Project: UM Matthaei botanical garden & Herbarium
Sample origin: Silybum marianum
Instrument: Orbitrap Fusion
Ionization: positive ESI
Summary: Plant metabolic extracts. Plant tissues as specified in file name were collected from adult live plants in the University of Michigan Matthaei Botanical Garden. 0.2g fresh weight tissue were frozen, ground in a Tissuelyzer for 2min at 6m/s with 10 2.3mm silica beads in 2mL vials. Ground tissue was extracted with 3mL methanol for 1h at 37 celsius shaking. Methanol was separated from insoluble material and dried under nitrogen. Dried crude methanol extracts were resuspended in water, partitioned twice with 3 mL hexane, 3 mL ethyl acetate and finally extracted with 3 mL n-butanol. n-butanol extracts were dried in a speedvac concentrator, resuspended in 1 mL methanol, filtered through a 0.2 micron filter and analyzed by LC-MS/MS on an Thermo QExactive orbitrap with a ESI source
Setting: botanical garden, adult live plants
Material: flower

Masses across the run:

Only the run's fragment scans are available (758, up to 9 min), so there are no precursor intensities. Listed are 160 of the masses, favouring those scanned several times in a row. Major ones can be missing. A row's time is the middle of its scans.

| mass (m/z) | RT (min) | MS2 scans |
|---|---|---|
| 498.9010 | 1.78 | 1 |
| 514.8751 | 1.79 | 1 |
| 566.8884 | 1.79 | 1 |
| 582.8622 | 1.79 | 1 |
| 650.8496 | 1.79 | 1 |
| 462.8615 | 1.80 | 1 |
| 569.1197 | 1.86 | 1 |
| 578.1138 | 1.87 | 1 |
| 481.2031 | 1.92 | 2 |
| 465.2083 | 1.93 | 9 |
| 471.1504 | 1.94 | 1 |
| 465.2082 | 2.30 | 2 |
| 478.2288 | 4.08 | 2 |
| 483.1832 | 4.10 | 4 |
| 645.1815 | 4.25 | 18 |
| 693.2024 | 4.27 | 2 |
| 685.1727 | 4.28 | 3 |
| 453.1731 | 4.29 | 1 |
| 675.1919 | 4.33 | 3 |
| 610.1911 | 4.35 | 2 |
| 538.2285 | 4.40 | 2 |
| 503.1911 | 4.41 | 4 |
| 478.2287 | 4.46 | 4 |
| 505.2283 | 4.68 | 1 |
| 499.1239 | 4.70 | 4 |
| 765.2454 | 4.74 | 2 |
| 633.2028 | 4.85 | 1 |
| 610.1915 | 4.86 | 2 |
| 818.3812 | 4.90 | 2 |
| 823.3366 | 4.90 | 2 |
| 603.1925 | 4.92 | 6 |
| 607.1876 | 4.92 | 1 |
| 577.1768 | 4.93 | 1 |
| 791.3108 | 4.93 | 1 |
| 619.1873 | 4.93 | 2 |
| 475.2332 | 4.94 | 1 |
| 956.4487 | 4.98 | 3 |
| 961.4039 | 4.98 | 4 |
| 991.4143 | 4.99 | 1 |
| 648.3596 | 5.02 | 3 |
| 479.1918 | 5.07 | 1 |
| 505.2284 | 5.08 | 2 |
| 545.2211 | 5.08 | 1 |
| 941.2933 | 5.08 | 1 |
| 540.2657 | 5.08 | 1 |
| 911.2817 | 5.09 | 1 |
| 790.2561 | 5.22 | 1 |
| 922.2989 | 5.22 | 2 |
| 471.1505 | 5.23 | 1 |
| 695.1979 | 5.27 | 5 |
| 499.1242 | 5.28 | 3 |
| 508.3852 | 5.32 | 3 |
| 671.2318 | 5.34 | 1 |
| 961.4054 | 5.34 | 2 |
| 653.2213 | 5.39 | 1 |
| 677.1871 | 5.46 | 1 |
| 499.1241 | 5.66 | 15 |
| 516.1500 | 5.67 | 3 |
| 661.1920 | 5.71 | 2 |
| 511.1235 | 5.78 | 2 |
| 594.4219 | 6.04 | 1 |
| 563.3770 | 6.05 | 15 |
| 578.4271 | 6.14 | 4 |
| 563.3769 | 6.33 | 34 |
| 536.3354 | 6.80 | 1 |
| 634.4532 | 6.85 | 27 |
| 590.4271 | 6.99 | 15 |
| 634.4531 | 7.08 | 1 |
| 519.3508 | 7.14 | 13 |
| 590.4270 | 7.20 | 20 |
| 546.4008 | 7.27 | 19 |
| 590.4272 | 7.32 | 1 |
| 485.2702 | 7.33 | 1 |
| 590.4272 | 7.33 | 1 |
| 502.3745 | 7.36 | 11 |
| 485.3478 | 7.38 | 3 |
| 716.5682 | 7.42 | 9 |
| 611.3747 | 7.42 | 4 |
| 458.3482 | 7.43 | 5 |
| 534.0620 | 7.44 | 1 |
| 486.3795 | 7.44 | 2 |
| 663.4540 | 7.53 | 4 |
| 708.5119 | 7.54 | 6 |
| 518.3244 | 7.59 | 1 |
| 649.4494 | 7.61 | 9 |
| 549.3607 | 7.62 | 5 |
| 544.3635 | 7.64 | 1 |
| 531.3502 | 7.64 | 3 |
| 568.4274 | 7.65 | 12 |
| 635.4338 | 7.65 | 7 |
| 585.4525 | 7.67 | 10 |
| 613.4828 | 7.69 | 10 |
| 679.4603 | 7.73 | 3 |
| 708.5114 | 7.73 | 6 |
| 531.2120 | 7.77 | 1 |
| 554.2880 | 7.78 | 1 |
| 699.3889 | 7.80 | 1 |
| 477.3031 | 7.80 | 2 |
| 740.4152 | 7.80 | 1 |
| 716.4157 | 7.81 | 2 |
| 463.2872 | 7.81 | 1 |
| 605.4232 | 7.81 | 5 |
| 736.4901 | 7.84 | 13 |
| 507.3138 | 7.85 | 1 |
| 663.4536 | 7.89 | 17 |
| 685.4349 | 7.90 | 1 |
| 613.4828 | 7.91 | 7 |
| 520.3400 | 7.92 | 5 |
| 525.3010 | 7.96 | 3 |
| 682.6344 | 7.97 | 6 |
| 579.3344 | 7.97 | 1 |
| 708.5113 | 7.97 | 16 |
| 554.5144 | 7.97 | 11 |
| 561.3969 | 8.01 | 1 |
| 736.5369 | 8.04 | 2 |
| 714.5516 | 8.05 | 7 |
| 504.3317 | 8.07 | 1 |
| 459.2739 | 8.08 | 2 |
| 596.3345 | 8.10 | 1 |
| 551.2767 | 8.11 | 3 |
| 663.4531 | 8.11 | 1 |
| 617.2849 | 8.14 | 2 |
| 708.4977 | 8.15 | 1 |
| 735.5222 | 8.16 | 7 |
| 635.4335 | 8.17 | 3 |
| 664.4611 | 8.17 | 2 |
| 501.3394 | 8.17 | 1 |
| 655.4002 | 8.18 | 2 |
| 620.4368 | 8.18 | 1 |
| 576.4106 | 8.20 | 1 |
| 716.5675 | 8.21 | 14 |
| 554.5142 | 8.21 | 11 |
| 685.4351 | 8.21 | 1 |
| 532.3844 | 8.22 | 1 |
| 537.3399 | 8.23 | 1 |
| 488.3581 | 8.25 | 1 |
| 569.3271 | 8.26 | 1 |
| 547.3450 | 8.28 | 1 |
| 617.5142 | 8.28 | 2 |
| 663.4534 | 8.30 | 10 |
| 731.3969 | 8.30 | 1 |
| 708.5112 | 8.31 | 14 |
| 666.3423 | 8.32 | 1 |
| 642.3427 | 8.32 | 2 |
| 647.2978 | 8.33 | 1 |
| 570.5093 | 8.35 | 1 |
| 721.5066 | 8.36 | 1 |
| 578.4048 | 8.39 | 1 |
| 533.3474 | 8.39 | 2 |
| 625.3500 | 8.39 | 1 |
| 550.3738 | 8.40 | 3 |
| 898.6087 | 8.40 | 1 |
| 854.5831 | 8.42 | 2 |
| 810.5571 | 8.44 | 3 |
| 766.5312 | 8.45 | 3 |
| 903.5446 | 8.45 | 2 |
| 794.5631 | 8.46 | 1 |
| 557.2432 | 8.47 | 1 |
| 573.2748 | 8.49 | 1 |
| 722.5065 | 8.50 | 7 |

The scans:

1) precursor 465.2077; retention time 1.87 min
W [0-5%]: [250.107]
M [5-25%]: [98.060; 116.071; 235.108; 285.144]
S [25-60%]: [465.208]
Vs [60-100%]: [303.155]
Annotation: Tentatively COC1=C(NC(CCC(N)=O)COC2OC(CO)C(O)C(O)C2O)CC(O)(CO)CC1=O or a related isomer (C19H32N2O11, [M+H]+). (p = 0.51).
Structure candidates for C19H32N2O11 [M+H]+, most likely first: COC1=C(NC(CCC(N)=O)COC2OC(CO)C(O)C(O)C2O)CC(O)(CO)CC1=O (0.38); COC1=C(NC(CCC(N)=O)COC2C(CO)OC(O)C(O)C2O)CC(O)(CO)CC1=O (0.18); COC1=C(NC(CO)CCC(N)=O)CC(CO)(OC2C(CO)OC(O)C(O)C2O)CC1=O (0.03); something else (0.41)
Annotated peaks: 98.060 C5H8NO+; 116.071 C5H10NO2+; 235.108 C12H15N2O3+; 250.107 C13H16NO4+; 285.144 C13H21N2O5+; 303.155 C13H23N2O6+; 465.208 C19H33N2O11+ (precursor)

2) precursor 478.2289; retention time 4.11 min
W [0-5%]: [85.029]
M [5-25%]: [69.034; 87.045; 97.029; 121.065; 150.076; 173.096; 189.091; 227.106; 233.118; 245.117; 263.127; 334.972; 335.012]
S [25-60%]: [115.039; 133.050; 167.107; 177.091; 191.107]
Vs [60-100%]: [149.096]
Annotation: Tentatively CC(CCc1ccc(O)cc1)OC1OC(COC2OCC(O)(CO)C2O)C(O)C(O)C1O or a related isomer (C21H32O11, [M+NH4]+). (p = 0.54).
Annotated peaks: 69.034 C4H5O+; 85.029 C4H5O2+; 87.045 C4H7O2+; 97.029 C5H5O2+; 115.039 C5H7O3+; 121.065 C8H9O+; 133.050 C5H9O4+; 149.096 C10H13O+; 150.076 C5H12NO4+; 167.107 C10H15O2+; 173.096 C12H13O+; 177.091 C11H13O2+; 189.091 C12H13O2+; 191.107 C12H15O2+; 227.106 C15H15O2+; 233.118 C14H17O3+; 245.117 C15H17O3+

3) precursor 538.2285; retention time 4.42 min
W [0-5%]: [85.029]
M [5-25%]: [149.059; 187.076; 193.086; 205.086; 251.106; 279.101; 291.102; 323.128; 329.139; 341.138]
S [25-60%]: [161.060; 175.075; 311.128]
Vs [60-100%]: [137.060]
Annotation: Tentatively COc1cc(C2Oc3c(OC)cc(C=CCO)cc3C2COC2OC(CO)C(O)C(O)C2O)ccc1O or a related isomer (C26H32O11, [M+NH4]+). (p = 0.51). Class: 2-arylbenzofuran flavonoids.
Annotated peaks: 85.029 C4H5O2+; 137.060 C8H9O2+; 149.059 C9H9O2+; 161.060 C10H9O2+; 175.075 C11H11O2+; 187.076 C12H11O2+; 193.086 C11H13O3+; 205.086 C12H13O3+; 251.106 C17H15O2+; 279.101 C18H15O3+; 291.102 C19H15O3+; 311.128 C19H19O4+; 329.139 C19H21O5+; 341.138 C20H21O5+

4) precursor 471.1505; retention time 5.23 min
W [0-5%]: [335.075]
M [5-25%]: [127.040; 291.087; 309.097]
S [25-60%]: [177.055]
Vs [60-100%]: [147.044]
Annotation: Likely O=C(C=Cc1ccc(O)cc1)OCC1OC(O)C(OC2OC(CO)C(O)C(O)C2O)C(O)C1O or a close isomer (C21H28O13, [M+H-H2O]+). (p = 0.80). Class: Cinnamic acids and derivatives.
Annotated peaks: 127.040 C6H7O3+; 147.044 C9H7O2+; 177.055 C10H9O3+; 291.087 C15H15O6+; 309.097 C15H17O7+; 335.075 C16H15O8+

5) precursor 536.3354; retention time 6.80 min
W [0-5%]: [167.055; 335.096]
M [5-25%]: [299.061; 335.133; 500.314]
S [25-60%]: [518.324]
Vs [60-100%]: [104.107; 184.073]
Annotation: A weak lead: LPC 18:2;O, C26H50NO8P, [M+H]+. (p = 0.92).
Annotated peaks: 104.107 C5H14NO+; 184.073 C5H15NO4P+; 500.314 C26H47NO6P+; 518.324 C26H49NO7P+

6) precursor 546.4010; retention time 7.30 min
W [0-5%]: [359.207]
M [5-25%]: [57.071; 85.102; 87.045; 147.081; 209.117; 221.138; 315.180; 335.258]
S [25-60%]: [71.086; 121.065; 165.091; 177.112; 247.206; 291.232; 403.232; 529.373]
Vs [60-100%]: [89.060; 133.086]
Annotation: Tentatively CCCCCCCCCc1ccc(OCCOCCOCCOCCOCCOCCOCCO)cc1 or a related isomer (C29H52O8, [M+NH4]+). (p = 0.52). Class: Benzene and substituted derivatives.
Structure candidates for C29H52O8 [M+NH4]+, most likely first: CCCCCCCCCc1ccc(OCCOCCOCCOCCOCCOCCOCCO)cc1 (0.22); CCCCCCC(C)(C)c1ccc(OCCOCCOCCOCCOCCOCCOCCO)cc1 (0.18); something else (0.60)
Annotated peaks: 57.071 C4H9+; 71.086 C5H11+; 85.102 C6H13+; 87.045 C4H7O2+; 121.065 C8H9O+; 147.081 C10H11O+; 165.091 C10H13O2+; 209.117 C12H17O3+; 247.206 C17H27O+; 291.232 C19H31O2+; 315.180 C16H27O6+; 359.207 C18H31O7+; 403.232 C20H35O8+; 529.373 C29H53O8+

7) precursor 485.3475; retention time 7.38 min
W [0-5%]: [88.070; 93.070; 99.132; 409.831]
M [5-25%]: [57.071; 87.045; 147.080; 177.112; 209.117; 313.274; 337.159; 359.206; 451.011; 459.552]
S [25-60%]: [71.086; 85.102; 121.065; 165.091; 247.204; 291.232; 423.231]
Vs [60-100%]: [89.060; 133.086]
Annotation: Tentatively CCCCCCCCCc1ccc(OCCOCCOCCOCCOCCOCCO)cc1 or a related isomer (C27H48O7, [M+H]+). (p = 0.53). Class: Phenol ethers.
Structure candidates for C27H48O7 [M+H]+, most likely first: CCCCCCCCCc1ccc(OCCOCCOCCOCCOCCOCCO)cc1 (0.32); CCCCCCC(C)(C)c1ccc(OCCOCCOCCOCCOCCOCCO)cc1 (0.12); CCC(C)CCC(CC)c1ccc(OCCOCCOCCOCCOCCOCCO)cc1 (0.04); something else (0.52)
Annotated peaks: 57.071 C4H9+; 71.086 C5H11+; 85.102 C6H13+; 87.045 C4H7O2+; 93.070 C7H9+; 121.065 C8H9O+; 147.080 C10H11O+; 165.091 C10H13O2+; 209.117 C12H17O3+; 291.232 C19H31O2+; 313.274 C19H37O3+; 359.206 C18H31O7+

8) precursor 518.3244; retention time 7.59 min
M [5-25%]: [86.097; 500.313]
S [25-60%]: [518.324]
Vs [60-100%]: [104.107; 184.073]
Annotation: lysophosphatidylcholine; LPC 18:3; C26H48NO7P; [M+H]+.
Annotated peaks: 86.097 C5H12N+; 104.107 C5H14NO+; 184.073 C5H15NO4P+; 500.313 C26H47NO6P+; 518.324 C26H49NO7P+ (precursor)

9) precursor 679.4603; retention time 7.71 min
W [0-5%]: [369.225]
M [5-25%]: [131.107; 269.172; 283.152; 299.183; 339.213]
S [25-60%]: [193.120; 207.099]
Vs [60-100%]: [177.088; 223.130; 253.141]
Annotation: Likely PPG (11), CC(O)COC(C)COC(C)COC(C)COC(C)COC(C)COC(C)COC(C)COC(C)COC(C)COC(C)CO (C33H68O12, [M+Na]+). (p = 0.81). Class: Organooxygen compounds. This ion alone may not settle the call.
Annotated peaks: 131.107 C7H15O2+; 269.172 C13H26NaO4+; 299.183 C14H28NaO5+

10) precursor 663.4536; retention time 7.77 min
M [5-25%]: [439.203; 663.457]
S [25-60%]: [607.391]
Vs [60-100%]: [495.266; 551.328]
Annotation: C42H63O4P, seen as [M+H]+. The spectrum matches Tris(2,4-di-tert-butylphenyl)phosphate, CC(C)(C)c1ccc(OP(=O)(Oc2ccc(C(C)(C)C)cc2C(C)(C)C)Oc2ccc(C(C)(C)C)cc2C(C)(C)C)c(C(C)(C)C)c1 (MSI level 2). (Organic phosphoric acids and derivatives).
Annotated peaks: 439.203 C26H32O4P+; 495.266 C30H40O4P+; 551.328 C34H48O4P+; 607.391 C38H56O4P+; 663.457 C42H64O4P+ (precursor)

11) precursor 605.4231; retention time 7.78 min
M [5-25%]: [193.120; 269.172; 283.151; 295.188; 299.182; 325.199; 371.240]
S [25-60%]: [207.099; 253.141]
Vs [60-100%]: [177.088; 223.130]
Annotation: Tentatively Polidocanol, CCCCCCCCCCCCOCCOCCOCCOCCOCCOCCOCCOCCOCCO or a related isomer (C30H62O10, [M+Na]+). This ion alone may not settle the call. (p = 0.65).
Annotated peaks: 269.172 C13H26NaO4+; 299.182 C14H28NaO5+; 371.240 C18H36NaO6+

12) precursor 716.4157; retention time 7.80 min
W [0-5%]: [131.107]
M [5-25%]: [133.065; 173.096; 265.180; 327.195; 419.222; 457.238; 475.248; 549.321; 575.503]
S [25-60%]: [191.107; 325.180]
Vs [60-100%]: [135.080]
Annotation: Tentatively CCCCOCC(O)COc1ccc(C(C)(C)c2ccc(OCC(O)COc3ccc(C(C)(C)c4ccc(OCC5CO5)cc4)cc3)cc2)cc1 or a related isomer (C43H54O8, [M+NH4]+). (p = 0.51). Class: Benzene and substituted derivatives.
Structure candidates for C43H54O8 [M+NH4]+, most likely first: CCCCOCC(O)COc1ccc(C(C)(C)c2ccc(OCC(O)COc3ccc(C(C)(C)c4ccc(OCC5CO5)cc4)cc3)cc2)cc1 (0.37); CC(C)COCC(O)COc1ccc(C(C)(C)c2ccc(OCC(O)COc3ccc(C(C)(C)c4ccc(OCC5CO5)cc4)cc3)cc2)cc1 (0.15); something else (0.48)
Annotated peaks: 131.107 C7H15O2+; 133.065 C9H9O+; 135.080 C9H11O+; 173.096 C12H13O+; 191.107 C12H15O2+; 265.180 C16H25O3+; 325.180 C21H25O3+; 327.195 C21H27O3+; 419.222 C27H31O4+; 457.238 C30H33O4+; 475.248 C30H35O5+; 549.321 C34H45O6+

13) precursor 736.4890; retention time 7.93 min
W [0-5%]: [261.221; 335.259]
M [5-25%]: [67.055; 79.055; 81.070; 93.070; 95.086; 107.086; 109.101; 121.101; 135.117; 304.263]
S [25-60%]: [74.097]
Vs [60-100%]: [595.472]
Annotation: phosphatidylethanolamine; PE 36:6; C41H70NO8P; [M+H]+. Only the total of carbons and double bonds is known.
Annotated peaks: 67.055 C5H7+; 74.097 C4H12N+; 79.055 C6H7+; 81.070 C6H9+; 93.070 C7H9+; 95.086 C7H11+; 107.086 C8H11+; 109.101 C8H13+; 121.101 C9H13+; 135.117 C10H15+; 261.221 C18H29O+; 304.263 C20H34NO+; 335.259 C21H35O3+; 595.472 C39H63O4+

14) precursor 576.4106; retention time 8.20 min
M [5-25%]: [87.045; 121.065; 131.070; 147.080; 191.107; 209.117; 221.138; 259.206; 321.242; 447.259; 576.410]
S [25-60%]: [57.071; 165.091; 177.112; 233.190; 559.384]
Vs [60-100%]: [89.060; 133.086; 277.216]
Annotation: Tentatively Anapoe-X-114, CC(C)(C)CC(C)(C)c1ccc(OCCOCCOCCOCCOCCOCCOCCOCCO)cc1 (C30H54O9, [M+NH4]+). (p = 0.54).
Structure candidates for C30H54O9 [M+NH4]+, most likely first: Anapoe-X-114, CC(C)(C)CC(C)(C)c1ccc(OCCOCCOCCOCCOCCOCCOCCOCCO)cc1 (0.54); CCCCCCCCc1ccc(OCCOCCOCCOCCOCCOCCOCCOCCO)cc1 (0.11); something else (0.35)
Annotated peaks: 57.071 C4H9+; 87.045 C4H7O2+; 89.060 C4H9O2+; 121.065 C8H9O+; 131.070 C6H11O3+; 133.086 C6H13O3+; 147.080 C10H11O+; 165.091 C10H13O2+; 177.112 C8H17O4+; 191.107 C12H15O2+; 209.117 C12H17O3+; 221.138 C10H21O5+; 233.190 C16H25O+; 259.206 C18H27O+; 277.216 C18H29O2+; 447.259 C22H39O9+; 559.384 C30H55O9+; 576.410 C30H58NO9+ (precursor)

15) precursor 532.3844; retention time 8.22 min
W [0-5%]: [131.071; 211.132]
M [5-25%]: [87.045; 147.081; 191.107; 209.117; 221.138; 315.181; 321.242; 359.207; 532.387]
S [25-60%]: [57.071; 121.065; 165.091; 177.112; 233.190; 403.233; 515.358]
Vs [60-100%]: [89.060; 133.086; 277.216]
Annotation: Likely CC(C)(C)CC(C)(C)c1ccc(OCCOCCOCCOCCOCCOCCOCCO)cc1 (C28H50O8, [M+NH4]+). (p = 0.79). Class: Benzene and substituted derivatives.
Structure candidates for C28H50O8 [M+NH4]+, most likely first: CC(C)(C)CC(C)(C)c1ccc(OCCOCCOCCOCCOCCOCCOCCO)cc1 (0.79); something else (0.21)
Annotated peaks: 57.071 C4H9+ from *C(C)(C)C; 87.045 C4H7O2+; 121.065 C8H9O+; 131.071 C6H11O3+; 147.081 C10H11O+; 165.091 C10H13O2+; 191.107 C12H15O2+; 209.117 C12H17O3+; 211.132 C12H19O3+; 233.190 C16H25O+ from *CCOc1ccc(C(C)(C)CC(C)(C)C)cc1; 277.216 C18H29O2+ from *CCOCCOc1ccc(C(C)(C)CC(C)(C)C)cc1; 315.181 C16H27O6+; 359.207 C18H31O7+; 403.233 C20H35O8+ from *c1ccc(OCCOCCOCCOCCOCCOCCOCCO)cc1; 515.358 C28H51O8+; 532.387 C28H54NO8+ (precursor)

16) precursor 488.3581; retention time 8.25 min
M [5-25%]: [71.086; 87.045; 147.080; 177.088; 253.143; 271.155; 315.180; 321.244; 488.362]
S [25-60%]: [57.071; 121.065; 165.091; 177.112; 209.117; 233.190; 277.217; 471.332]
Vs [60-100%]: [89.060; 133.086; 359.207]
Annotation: Likely CC(C)(C)CC(C)(C)c1ccc(OCCOCCOCCOCCOCCOCCO)cc1 (C26H46O7, [M+NH4]+). (p = 0.78). Class: Benzene and substituted derivatives.
Structure candidates for C26H46O7 [M+NH4]+, most likely first: CC(C)(C)CC(C)(C)c1ccc(OCCOCCOCCOCCOCCOCCO)cc1 (0.78); something else (0.22)
Annotated peaks: 57.071 C4H9+ from *C(C)(C)C; 71.086 C5H11+ from *CC(C)(C)C; 87.045 C4H7O2+; 121.065 C8H9O+; 147.080 C10H11O+; 165.091 C10H13O2+; 209.117 C12H17O3+; 233.190 C16H25O+ from *CCOc1ccc(C(C)(C)CC(C)(C)C)cc1; 253.143 C14H21O4+; 271.155 C14H23O5+; 315.180 C16H27O6+; 359.207 C18H31O7+ from *c1ccc(OCCOCCOCCOCCOCCOCCO)cc1; 471.332 C26H47O7+; 488.362 C26H50NO7+ (precursor)

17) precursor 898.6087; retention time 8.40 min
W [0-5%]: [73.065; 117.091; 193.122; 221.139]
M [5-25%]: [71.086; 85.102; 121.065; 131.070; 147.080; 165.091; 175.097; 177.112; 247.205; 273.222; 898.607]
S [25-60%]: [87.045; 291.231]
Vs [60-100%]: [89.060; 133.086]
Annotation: Tentatively CCCCCCCCCc1ccc(OCCOCCOCCOCCOCCOCCOCCOCCOCCOCCOCCOCCOCCOCCOCCO)cc1 or a related isomer (C45H84O16, [M+NH4]+). (p = 0.52).
Structure candidates for C45H84O16 [M+NH4]+, most likely first: CCCCCCCCCc1ccc(OCCOCCOCCOCCOCCOCCOCCOCCOCCOCCOCCOCCOCCOCCOCCO)cc1 (0.39); CCC(C)CCC(CC)c1ccc(OCCOCCOCCOCCOCCOCCOCCOCCOCCOCCOCCOCCOCCOCCOCCO)cc1 (0.04); something else (0.57)
Annotated peaks: 71.086 C5H11+; 73.065 C4H9O+; 85.102 C6H13+; 87.045 C4H7O2+; 89.060 C4H9O2+; 117.091 C6H13O2+; 121.065 C8H9O+; 131.070 C6H11O3+; 133.086 C6H13O3+; 147.080 C10H11O+; 165.091 C10H13O2+; 175.097 C8H15O4+; 177.112 C8H17O4+; 193.122 C12H17O2+; 221.139 C10H21O5+; 247.205 C17H27O+; 273.222 C19H29O+; 291.231 C19H31O2+; 898.607 C45H88NO16+ (precursor)

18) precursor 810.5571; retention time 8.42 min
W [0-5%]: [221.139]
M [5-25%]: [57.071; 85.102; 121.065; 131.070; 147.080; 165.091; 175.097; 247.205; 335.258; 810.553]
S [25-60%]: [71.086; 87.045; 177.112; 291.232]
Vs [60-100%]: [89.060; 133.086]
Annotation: Tentatively CCCCCCCCCc1ccc(OCCOCCOCCOCCOCCOCCOCCOCCOCCOCCOCCOCCOCCO)cc1 or a related isomer (C41H76O14, [M+NH4]+). (p = 0.52).
Structure candidates for C41H76O14 [M+NH4]+, most likely first: CCCCCCCCCc1ccc(OCCOCCOCCOCCOCCOCCOCCOCCOCCOCCOCCOCCOCCO)cc1 (0.23); CCCCCCC(C)(C)c1ccc(OCCOCCOCCOCCOCCOCCOCCOCCOCCOCCOCCOCCOCCO)cc1 (0.05); CCC(C)CCC(CC)c1ccc(OCCOCCOCCOCCOCCOCCOCCOCCOCCOCCOCCOCCOCCO)cc1 (0.05); CCCCCC(C)(CC)c1ccc(OCCOCCOCCOCCOCCOCCOCCOCCOCCOCCOCCOCCOCCO)cc1 (0.03); something else (0.64)
Annotated peaks: 57.071 C4H9+; 71.086 C5H11+; 85.102 C6H13+; 87.045 C4H7O2+; 89.060 C4H9O2+; 121.065 C8H9O+; 131.070 C6H11O3+; 133.086 C6H13O3+; 147.080 C10H11O+; 165.091 C10H13O2+; 175.097 C8H15O4+; 177.112 C8H17O4+; 221.139 C10H21O5+; 247.205 C17H27O+; 291.232 C19H31O2+; 335.258 C21H35O3+; 810.553 C41H80NO14+ (precursor)

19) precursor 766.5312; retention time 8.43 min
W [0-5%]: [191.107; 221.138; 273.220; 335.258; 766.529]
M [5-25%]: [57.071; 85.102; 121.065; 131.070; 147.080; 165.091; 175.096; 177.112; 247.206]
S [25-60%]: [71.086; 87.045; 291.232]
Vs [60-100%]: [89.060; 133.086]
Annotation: Tentatively CCCCCCCCCc1ccc(OCCOCCOCCOCCOCCOCCOCCOCCOCCOCCOCCOCCO)cc1 or a related isomer (C39H72O13, [M+NH4]+). (p = 0.52).
Structure candidates for C39H72O13 [M+NH4]+, most likely first: CCCCCCCCCc1ccc(OCCOCCOCCOCCOCCOCCOCCOCCOCCOCCOCCOCCO)cc1 (0.33); CCCCCCC(C)(C)c1ccc(OCCOCCOCCOCCOCCOCCOCCOCCOCCOCCOCCOCCO)cc1 (0.04); something else (0.63)
Annotated peaks: 57.071 C4H9+; 71.086 C5H11+; 85.102 C6H13+; 87.045 C4H7O2+; 89.060 C4H9O2+; 121.065 C8H9O+; 131.070 C6H11O3+; 133.086 C6H13O3+; 147.080 C10H11O+; 165.091 C10H13O2+; 175.096 C8H15O4+; 177.112 C8H17O4+; 191.107 C12H15O2+; 221.138 C10H21O5+; 247.206 C17H27O+; 273.220 C19H29O+; 291.232 C19H31O2+; 335.258 C21H35O3+; 766.529 C39H76NO13+ (precursor)

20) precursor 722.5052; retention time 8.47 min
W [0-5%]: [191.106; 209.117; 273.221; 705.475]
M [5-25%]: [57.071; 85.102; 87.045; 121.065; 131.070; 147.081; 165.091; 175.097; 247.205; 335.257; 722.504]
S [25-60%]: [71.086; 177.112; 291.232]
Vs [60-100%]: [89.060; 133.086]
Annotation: Tentatively CCCCCCCCCc1ccc(OCCOCCOCCOCCOCCOCCOCCOCCOCCOCCOCCO)cc1 or a related isomer (C37H68O12, [M+NH4]+). (p = 0.52). Class: Phenol ethers.
Structure candidates for C37H68O12 [M+NH4]+, most likely first: CCCCCCCCCc1ccc(OCCOCCOCCOCCOCCOCCOCCOCCOCCOCCOCCO)cc1 (0.37); CCCCCCC(C)(C)c1ccc(OCCOCCOCCOCCOCCOCCOCCOCCOCCOCCOCCO)cc1 (0.11); CCC(C)CCC(CC)c1ccc(OCCOCCOCCOCCOCCOCCOCCOCCOCCOCCOCCO)cc1 (0.06); something else (0.46)
Annotated peaks: 57.071 C4H9+; 71.086 C5H11+; 85.102 C6H13+; 87.045 C4H7O2+; 89.060 C4H9O2+; 121.065 C8H9O+; 131.070 C6H11O3+; 133.086 C6H13O3+; 147.081 C10H11O+; 165.091 C10H13O2+; 175.097 C8H15O4+; 177.112 C8H17O4+; 191.106 C12H15O2+; 209.117 C12H17O3+; 247.205 C17H27O+; 273.221 C19H29O+; 291.232 C19H31O2+; 335.257 C21H35O3+; 705.475 C37H69O12+; 722.504 C37H72NO12+ (precursor)

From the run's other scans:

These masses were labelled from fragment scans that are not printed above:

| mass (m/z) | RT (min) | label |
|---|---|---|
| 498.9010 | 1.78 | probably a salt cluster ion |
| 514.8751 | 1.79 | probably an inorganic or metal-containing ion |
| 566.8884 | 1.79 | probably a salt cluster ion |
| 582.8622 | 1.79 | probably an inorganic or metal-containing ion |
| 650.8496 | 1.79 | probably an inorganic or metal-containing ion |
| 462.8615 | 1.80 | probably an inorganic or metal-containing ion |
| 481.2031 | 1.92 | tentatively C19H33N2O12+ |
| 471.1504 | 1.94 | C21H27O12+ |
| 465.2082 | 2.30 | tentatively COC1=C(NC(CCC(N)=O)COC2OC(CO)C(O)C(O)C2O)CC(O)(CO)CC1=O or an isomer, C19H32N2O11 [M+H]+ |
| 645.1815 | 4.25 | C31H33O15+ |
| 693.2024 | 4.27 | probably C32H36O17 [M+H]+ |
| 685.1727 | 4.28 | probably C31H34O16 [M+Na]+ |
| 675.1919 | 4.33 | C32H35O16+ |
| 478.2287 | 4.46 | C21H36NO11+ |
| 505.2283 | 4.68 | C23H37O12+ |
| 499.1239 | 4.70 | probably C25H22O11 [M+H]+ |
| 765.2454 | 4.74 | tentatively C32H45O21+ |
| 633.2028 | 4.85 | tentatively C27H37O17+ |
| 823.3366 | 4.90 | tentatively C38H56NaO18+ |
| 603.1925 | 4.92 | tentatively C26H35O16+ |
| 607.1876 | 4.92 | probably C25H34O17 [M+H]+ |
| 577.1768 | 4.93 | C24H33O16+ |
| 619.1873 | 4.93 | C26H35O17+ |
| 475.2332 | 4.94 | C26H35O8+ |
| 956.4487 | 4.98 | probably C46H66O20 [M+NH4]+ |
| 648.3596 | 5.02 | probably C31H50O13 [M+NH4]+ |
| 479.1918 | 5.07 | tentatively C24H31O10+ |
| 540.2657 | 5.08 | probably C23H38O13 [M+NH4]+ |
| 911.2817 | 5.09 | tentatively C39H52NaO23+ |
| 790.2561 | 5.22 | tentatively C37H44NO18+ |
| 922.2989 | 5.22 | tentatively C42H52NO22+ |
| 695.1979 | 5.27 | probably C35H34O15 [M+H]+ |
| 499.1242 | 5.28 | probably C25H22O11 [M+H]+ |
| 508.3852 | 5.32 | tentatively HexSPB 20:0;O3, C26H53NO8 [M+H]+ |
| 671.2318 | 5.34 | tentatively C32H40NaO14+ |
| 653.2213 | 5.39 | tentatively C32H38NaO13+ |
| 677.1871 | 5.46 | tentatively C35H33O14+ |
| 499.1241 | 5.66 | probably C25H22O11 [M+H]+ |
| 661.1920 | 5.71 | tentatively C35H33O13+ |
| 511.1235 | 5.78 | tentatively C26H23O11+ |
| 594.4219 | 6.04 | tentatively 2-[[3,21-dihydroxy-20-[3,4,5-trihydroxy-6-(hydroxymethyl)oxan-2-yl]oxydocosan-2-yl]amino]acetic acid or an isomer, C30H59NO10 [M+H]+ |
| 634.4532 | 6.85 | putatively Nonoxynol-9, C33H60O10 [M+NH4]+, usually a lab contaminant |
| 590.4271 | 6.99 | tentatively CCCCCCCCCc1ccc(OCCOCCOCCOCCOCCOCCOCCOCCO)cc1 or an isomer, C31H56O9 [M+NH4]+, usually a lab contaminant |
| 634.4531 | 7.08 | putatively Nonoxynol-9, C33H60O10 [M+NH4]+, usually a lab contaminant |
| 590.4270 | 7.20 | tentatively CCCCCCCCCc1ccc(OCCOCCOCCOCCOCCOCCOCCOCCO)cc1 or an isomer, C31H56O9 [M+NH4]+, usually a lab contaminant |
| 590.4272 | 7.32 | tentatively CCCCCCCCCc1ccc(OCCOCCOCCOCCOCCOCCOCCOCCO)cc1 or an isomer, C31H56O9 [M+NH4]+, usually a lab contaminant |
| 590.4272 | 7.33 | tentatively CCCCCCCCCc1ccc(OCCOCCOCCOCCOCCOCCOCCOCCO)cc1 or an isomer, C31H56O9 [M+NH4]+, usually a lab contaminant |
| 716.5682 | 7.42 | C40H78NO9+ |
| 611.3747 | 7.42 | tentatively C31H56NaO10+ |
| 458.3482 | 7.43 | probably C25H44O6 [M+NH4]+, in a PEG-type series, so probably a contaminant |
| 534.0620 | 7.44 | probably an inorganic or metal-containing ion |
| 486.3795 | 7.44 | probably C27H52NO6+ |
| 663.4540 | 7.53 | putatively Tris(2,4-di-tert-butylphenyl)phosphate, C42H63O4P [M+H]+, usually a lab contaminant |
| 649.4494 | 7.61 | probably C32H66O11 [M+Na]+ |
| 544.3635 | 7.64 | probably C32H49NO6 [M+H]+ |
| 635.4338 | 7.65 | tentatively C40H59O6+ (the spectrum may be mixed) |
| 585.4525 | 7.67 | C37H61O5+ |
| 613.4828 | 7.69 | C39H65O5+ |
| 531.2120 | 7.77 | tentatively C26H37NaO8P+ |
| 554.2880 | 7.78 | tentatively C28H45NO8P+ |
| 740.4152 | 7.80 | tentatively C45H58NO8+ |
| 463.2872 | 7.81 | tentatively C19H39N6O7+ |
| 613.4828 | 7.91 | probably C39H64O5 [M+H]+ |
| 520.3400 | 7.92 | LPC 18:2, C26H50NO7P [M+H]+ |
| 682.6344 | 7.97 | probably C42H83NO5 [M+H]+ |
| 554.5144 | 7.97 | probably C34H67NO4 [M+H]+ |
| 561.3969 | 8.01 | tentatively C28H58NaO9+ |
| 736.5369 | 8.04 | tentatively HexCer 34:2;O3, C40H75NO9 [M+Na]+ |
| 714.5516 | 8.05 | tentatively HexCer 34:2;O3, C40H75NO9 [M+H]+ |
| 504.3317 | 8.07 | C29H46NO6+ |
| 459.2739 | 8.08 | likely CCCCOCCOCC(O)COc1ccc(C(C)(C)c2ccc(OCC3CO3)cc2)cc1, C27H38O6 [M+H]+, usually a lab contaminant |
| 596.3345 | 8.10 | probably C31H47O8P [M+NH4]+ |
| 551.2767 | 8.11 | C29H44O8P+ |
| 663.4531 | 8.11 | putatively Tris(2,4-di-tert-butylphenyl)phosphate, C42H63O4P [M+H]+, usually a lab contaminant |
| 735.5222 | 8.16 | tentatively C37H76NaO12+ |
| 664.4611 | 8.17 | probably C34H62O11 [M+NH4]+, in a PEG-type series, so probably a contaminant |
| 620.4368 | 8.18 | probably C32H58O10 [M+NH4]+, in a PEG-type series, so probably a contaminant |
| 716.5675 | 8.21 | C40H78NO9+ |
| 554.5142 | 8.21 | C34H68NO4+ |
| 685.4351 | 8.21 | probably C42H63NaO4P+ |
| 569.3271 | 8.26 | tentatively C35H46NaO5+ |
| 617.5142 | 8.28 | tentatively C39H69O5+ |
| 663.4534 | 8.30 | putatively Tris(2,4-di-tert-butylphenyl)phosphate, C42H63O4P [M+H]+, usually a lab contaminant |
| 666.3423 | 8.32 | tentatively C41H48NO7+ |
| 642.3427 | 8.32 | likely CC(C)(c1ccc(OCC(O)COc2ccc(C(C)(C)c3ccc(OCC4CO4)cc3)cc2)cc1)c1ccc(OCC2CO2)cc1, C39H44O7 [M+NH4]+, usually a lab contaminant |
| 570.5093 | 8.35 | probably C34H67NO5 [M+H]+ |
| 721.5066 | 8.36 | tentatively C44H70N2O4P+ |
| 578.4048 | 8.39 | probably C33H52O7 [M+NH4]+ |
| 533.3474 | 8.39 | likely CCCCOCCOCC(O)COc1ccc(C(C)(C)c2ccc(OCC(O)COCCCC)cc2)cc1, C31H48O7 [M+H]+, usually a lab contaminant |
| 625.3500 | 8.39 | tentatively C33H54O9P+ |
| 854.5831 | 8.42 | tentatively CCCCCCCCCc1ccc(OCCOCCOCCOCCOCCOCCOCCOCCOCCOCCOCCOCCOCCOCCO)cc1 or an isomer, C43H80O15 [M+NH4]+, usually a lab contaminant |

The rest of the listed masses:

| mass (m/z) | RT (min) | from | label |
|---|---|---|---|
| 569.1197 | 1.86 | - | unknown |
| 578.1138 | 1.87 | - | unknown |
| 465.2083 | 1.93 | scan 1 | tentatively COC1=C(NC(CCC(N)=O)COC2OC(CO)C(O)C(O)C2O)CC(O)(CO)CC1=O or an isomer, C19H32N2O11 [M+H]+ |
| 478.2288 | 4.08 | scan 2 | tentatively CC(CCc1ccc(O)cc1)OC1OC(COC2OCC(O)(CO)C2O)C(O)C(O)C1O or an isomer, C21H32O11 [M+NH4]+ |
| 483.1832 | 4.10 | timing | probably [M+Na]+ of the molecule that gives 478.2288 (C21H32O11) |
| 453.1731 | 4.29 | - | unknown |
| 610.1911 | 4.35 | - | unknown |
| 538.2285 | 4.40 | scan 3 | tentatively COc1cc(C2Oc3c(OC)cc(C=CCO)cc3C2COC2OC(CO)C(O)C(O)C2O)ccc1O or an isomer, C26H32O11 [M+NH4]+ |
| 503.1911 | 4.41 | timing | probably [M+H-H2O]+ of the molecule that gives 538.2285 (C26H32O11) |
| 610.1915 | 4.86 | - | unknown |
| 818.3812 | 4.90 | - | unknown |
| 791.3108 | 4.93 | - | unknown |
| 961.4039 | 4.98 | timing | probably [M+Na]+ of the molecule that gives 956.4487 (C46H66O20) |
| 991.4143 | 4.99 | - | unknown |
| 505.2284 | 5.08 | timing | probably [M+H-H2O]+ of the molecule that gives 540.2657 (C23H38O13) |
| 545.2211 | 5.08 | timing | probably [M+Na]+ of the molecule that gives 540.2657 (C23H38O13) |
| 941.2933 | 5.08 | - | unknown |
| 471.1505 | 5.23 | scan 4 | likely O=C(C=Cc1ccc(O)cc1)OCC1OC(O)C(OC2OC(CO)C(O)C(O)C2O)C(O)C1O or an isomer, C21H28O13 [M+H-H2O]+ |
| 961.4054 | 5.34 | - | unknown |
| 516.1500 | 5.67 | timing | probably [M+NH4]+ of the molecule that gives 499.1241 (C25H22O11) |
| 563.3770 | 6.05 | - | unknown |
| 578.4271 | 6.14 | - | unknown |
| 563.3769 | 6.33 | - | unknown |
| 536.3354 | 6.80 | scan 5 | tentatively LPC 18:2;O, C26H50NO8P [M+H]+ |
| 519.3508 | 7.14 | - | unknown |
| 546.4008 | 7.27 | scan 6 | tentatively CCCCCCCCCc1ccc(OCCOCCOCCOCCOCCOCCOCCO)cc1 or an isomer, C29H52O8 [M+NH4]+, usually a lab contaminant |
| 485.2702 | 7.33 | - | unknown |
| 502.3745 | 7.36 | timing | probably [M+NH4]+ of the molecule that gives 485.3478 (tentatively CCCCCCCCCc1ccc(OCCOCCOCCOCCOCCOCCO)cc1 or an isomer), usually a lab contaminant |
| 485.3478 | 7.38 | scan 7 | tentatively CCCCCCCCCc1ccc(OCCOCCOCCOCCOCCOCCO)cc1 or an isomer, C27H48O7 [M+H]+, usually a lab contaminant |
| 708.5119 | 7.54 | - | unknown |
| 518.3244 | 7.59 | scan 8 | LPC 18:3, C26H48NO7P [M+H]+ |
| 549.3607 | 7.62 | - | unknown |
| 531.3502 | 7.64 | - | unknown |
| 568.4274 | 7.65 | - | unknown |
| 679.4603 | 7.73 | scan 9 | likely PPG (11), C33H68O12 [M+Na]+, usually a lab contaminant |
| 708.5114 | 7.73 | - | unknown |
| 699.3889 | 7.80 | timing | probably [M+H]+ of the molecule that gives 716.4157 (C43H54O8) |
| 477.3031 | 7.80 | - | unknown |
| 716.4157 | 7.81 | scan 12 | tentatively CCCCOCC(O)COc1ccc(C(C)(C)c2ccc(OCC(O)COc3ccc(C(C)(C)c4ccc(OCC5CO5)cc4)cc3)cc2)cc1 or an isomer, C43H54O8 [M+NH4]+ |
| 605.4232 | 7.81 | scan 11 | tentatively Polidocanol or an isomer, C30H62O10 [M+Na]+, usually a lab contaminant |
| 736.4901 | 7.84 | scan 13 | PE 36:6, C41H70NO8P [M+H]+ |
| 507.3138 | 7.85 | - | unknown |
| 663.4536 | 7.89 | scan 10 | putatively Tris(2,4-di-tert-butylphenyl)phosphate, C42H63O4P [M+H]+, usually a lab contaminant |
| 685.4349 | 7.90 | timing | probably [M+Na]+ of the molecule that gives 663.4536 (putatively Tris(2,4-di-tert-butylphenyl)phosphate), usually a lab contaminant |
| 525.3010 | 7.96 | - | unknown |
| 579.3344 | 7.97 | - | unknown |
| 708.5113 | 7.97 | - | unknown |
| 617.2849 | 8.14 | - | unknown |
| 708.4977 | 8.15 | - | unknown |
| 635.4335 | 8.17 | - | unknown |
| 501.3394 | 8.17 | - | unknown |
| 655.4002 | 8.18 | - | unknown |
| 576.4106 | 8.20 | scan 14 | tentatively Anapoe-X-114, C30H54O9 [M+NH4]+, usually a lab contaminant |
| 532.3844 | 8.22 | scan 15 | likely CC(C)(C)CC(C)(C)c1ccc(OCCOCCOCCOCCOCCOCCOCCO)cc1, C28H50O8 [M+NH4]+, usually a lab contaminant |
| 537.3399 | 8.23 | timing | probably [M+Na]+ of the molecule that gives 532.3844 (C28H50O8), usually a lab contaminant |
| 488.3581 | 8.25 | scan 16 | likely CC(C)(C)CC(C)(C)c1ccc(OCCOCCOCCOCCOCCOCCO)cc1, C26H46O7 [M+NH4]+, usually a lab contaminant |
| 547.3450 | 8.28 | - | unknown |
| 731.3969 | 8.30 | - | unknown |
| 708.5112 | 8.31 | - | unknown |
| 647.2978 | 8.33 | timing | probably [M+Na]+ of the molecule that gives 642.3427 (C39H44O7), usually a lab contaminant |
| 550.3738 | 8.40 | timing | probably [M+NH4]+ of the molecule that gives 533.3474 (C31H48O7), usually a lab contaminant |
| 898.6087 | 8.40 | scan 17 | tentatively CCCCCCCCCc1ccc(OCCOCCOCCOCCOCCOCCOCCOCCOCCOCCOCCOCCOCCOCCOCCO)cc1 or an isomer, C45H84O16 [M+NH4]+, usually a lab contaminant |
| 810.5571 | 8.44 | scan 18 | tentatively CCCCCCCCCc1ccc(OCCOCCOCCOCCOCCOCCOCCOCCOCCOCCOCCOCCOCCO)cc1 or an isomer, C41H76O14 [M+NH4]+, usually a lab contaminant |
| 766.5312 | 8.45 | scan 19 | tentatively CCCCCCCCCc1ccc(OCCOCCOCCOCCOCCOCCOCCOCCOCCOCCOCCOCCO)cc1 or an isomer, C39H72O13 [M+NH4]+, usually a lab contaminant |
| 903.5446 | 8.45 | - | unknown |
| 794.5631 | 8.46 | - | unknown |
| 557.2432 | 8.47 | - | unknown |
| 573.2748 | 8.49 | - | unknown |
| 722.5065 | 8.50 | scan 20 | tentatively CCCCCCCCCc1ccc(OCCOCCOCCOCCOCCOCCOCCOCCOCCOCCOCCO)cc1 or an isomer, C37H68O12 [M+NH4]+, usually a lab contaminant |

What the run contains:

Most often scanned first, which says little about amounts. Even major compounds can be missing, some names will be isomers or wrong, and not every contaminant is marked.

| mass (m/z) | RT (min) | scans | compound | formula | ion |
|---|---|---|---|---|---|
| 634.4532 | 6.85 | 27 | putatively Nonoxynol-9, usually a lab contaminant | C33H60O10 | [M+NH4]+ |
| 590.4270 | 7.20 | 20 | tentatively CCCCCCCCCc1ccc(OCCOCCOCCOCCOCCOCCOCCOCCO)cc1 or an isomer, usually a lab contaminant | C31H56O9 | [M+NH4]+ |
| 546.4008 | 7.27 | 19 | tentatively CCCCCCCCCc1ccc(OCCOCCOCCOCCOCCOCCOCCO)cc1 or an isomer, usually a lab contaminant | C29H52O8 | [M+NH4]+ |
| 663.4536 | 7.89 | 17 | putatively Tris(2,4-di-tert-butylphenyl)phosphate, usually a lab contaminant | C42H63O4P | [M+H]+ |
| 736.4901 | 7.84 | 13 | PE 36:6 | C41H70NO8P | [M+H]+ |
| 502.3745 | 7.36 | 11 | tentatively CCCCCCCCCc1ccc(OCCOCCOCCOCCOCCOCCO)cc1 or an isomer, usually a lab contaminant | C27H48O7 | probably [M+NH4]+ |
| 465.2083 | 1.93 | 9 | tentatively COC1=C(NC(CCC(N)=O)COC2OC(CO)C(O)C(O)C2O)CC(O)(CO)CC1=O or an isomer | C19H32N2O11 | [M+H]+ |
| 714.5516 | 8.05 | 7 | tentatively HexCer 34:2;O3 | C40H75NO9 | [M+H]+ |
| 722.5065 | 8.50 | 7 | tentatively CCCCCCCCCc1ccc(OCCOCCOCCOCCOCCOCCOCCOCCOCCOCCOCCO)cc1 or an isomer, usually a lab contaminant | C37H68O12 | [M+NH4]+ |
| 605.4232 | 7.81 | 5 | tentatively Polidocanol or an isomer, usually a lab contaminant | C30H62O10 | [M+Na]+ |
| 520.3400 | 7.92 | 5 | LPC 18:2 | C26H50NO7P | [M+H]+ |
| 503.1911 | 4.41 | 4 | tentatively COc1cc(C2Oc3c(OC)cc(C=CCO)cc3C2COC2OC(CO)C(O)C(O)C2O)ccc1O or an isomer | C26H32O11 | probably [M+H-H2O]+ |
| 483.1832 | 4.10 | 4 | tentatively CC(CCc1ccc(O)cc1)OC1OC(COC2OCC(O)(CO)C2O)C(O)C(O)C1O or an isomer | C21H32O11 | probably [M+Na]+ |
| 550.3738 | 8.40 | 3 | likely CCCCOCCOCC(O)COc1ccc(C(C)(C)c2ccc(OCC(O)COCCCC)cc2)cc1, usually a lab contaminant | C31H48O7 | probably [M+NH4]+ |
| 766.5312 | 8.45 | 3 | tentatively CCCCCCCCCc1ccc(OCCOCCOCCOCCOCCOCCOCCOCCOCCOCCOCCOCCO)cc1 or an isomer, usually a lab contaminant | C39H72O13 | [M+NH4]+ |
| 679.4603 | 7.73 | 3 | likely PPG (11), usually a lab contaminant | C33H68O12 | [M+Na]+ |
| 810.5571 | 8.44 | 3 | tentatively CCCCCCCCCc1ccc(OCCOCCOCCOCCOCCOCCOCCOCCOCCOCCOCCOCCOCCO)cc1 or an isomer, usually a lab contaminant | C41H76O14 | [M+NH4]+ |
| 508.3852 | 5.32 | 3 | tentatively HexSPB 20:0;O3 | C26H53NO8 | [M+H]+ |
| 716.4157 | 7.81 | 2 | tentatively CCCCOCC(O)COc1ccc(C(C)(C)c2ccc(OCC(O)COc3ccc(C(C)(C)c4ccc(OCC5CO5)cc4)cc3)cc2)cc1 or an isomer | C43H54O8 | [M+NH4]+ |
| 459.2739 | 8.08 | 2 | likely CCCCOCCOCC(O)COc1ccc(C(C)(C)c2ccc(OCC3CO3)cc2)cc1, usually a lab contaminant | C27H38O6 | [M+H]+ |
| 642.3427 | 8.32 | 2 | likely CC(C)(c1ccc(OCC(O)COc2ccc(C(C)(C)c3ccc(OCC4CO4)cc3)cc2)cc1)c1ccc(OCC2CO2)cc1, usually a lab contaminant | C39H44O7 | [M+NH4]+ |
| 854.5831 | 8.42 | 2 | tentatively CCCCCCCCCc1ccc(OCCOCCOCCOCCOCCOCCOCCOCCOCCOCCOCCOCCOCCOCCO)cc1 or an isomer, usually a lab contaminant | C43H80O15 | [M+NH4]+ |
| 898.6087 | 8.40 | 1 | tentatively CCCCCCCCCc1ccc(OCCOCCOCCOCCOCCOCCOCCOCCOCCOCCOCCOCCOCCOCCOCCO)cc1 or an isomer, usually a lab contaminant | C45H84O16 | [M+NH4]+ |
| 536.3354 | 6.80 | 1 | tentatively LPC 18:2;O | C26H50NO8P | [M+H]+ |
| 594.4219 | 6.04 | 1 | tentatively 2-[[3,21-dihydroxy-20-[3,4,5-trihydroxy-6-(hydroxymethyl)oxan-2-yl]oxydocosan-2-yl]amino]acetic acid or an isomer | C30H59NO10 | [M+H]+ |
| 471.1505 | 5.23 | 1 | likely O=C(C=Cc1ccc(O)cc1)OCC1OC(O)C(OC2OC(CO)C(O)C(O)C2O)C(O)C1O or an isomer | C21H28O13 | [M+H-H2O]+ |
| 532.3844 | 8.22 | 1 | likely CC(C)(C)CC(C)(C)c1ccc(OCCOCCOCCOCCOCCOCCOCCO)cc1, usually a lab contaminant | C28H50O8 | [M+NH4]+ |
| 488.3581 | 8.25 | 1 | likely CC(C)(C)CC(C)(C)c1ccc(OCCOCCOCCOCCOCCOCCO)cc1, usually a lab contaminant | C26H46O7 | [M+NH4]+ |
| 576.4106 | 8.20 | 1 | tentatively Anapoe-X-114, usually a lab contaminant | C30H54O9 | [M+NH4]+ |
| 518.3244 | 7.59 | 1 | LPC 18:3 | C26H48NO7P | [M+H]+ |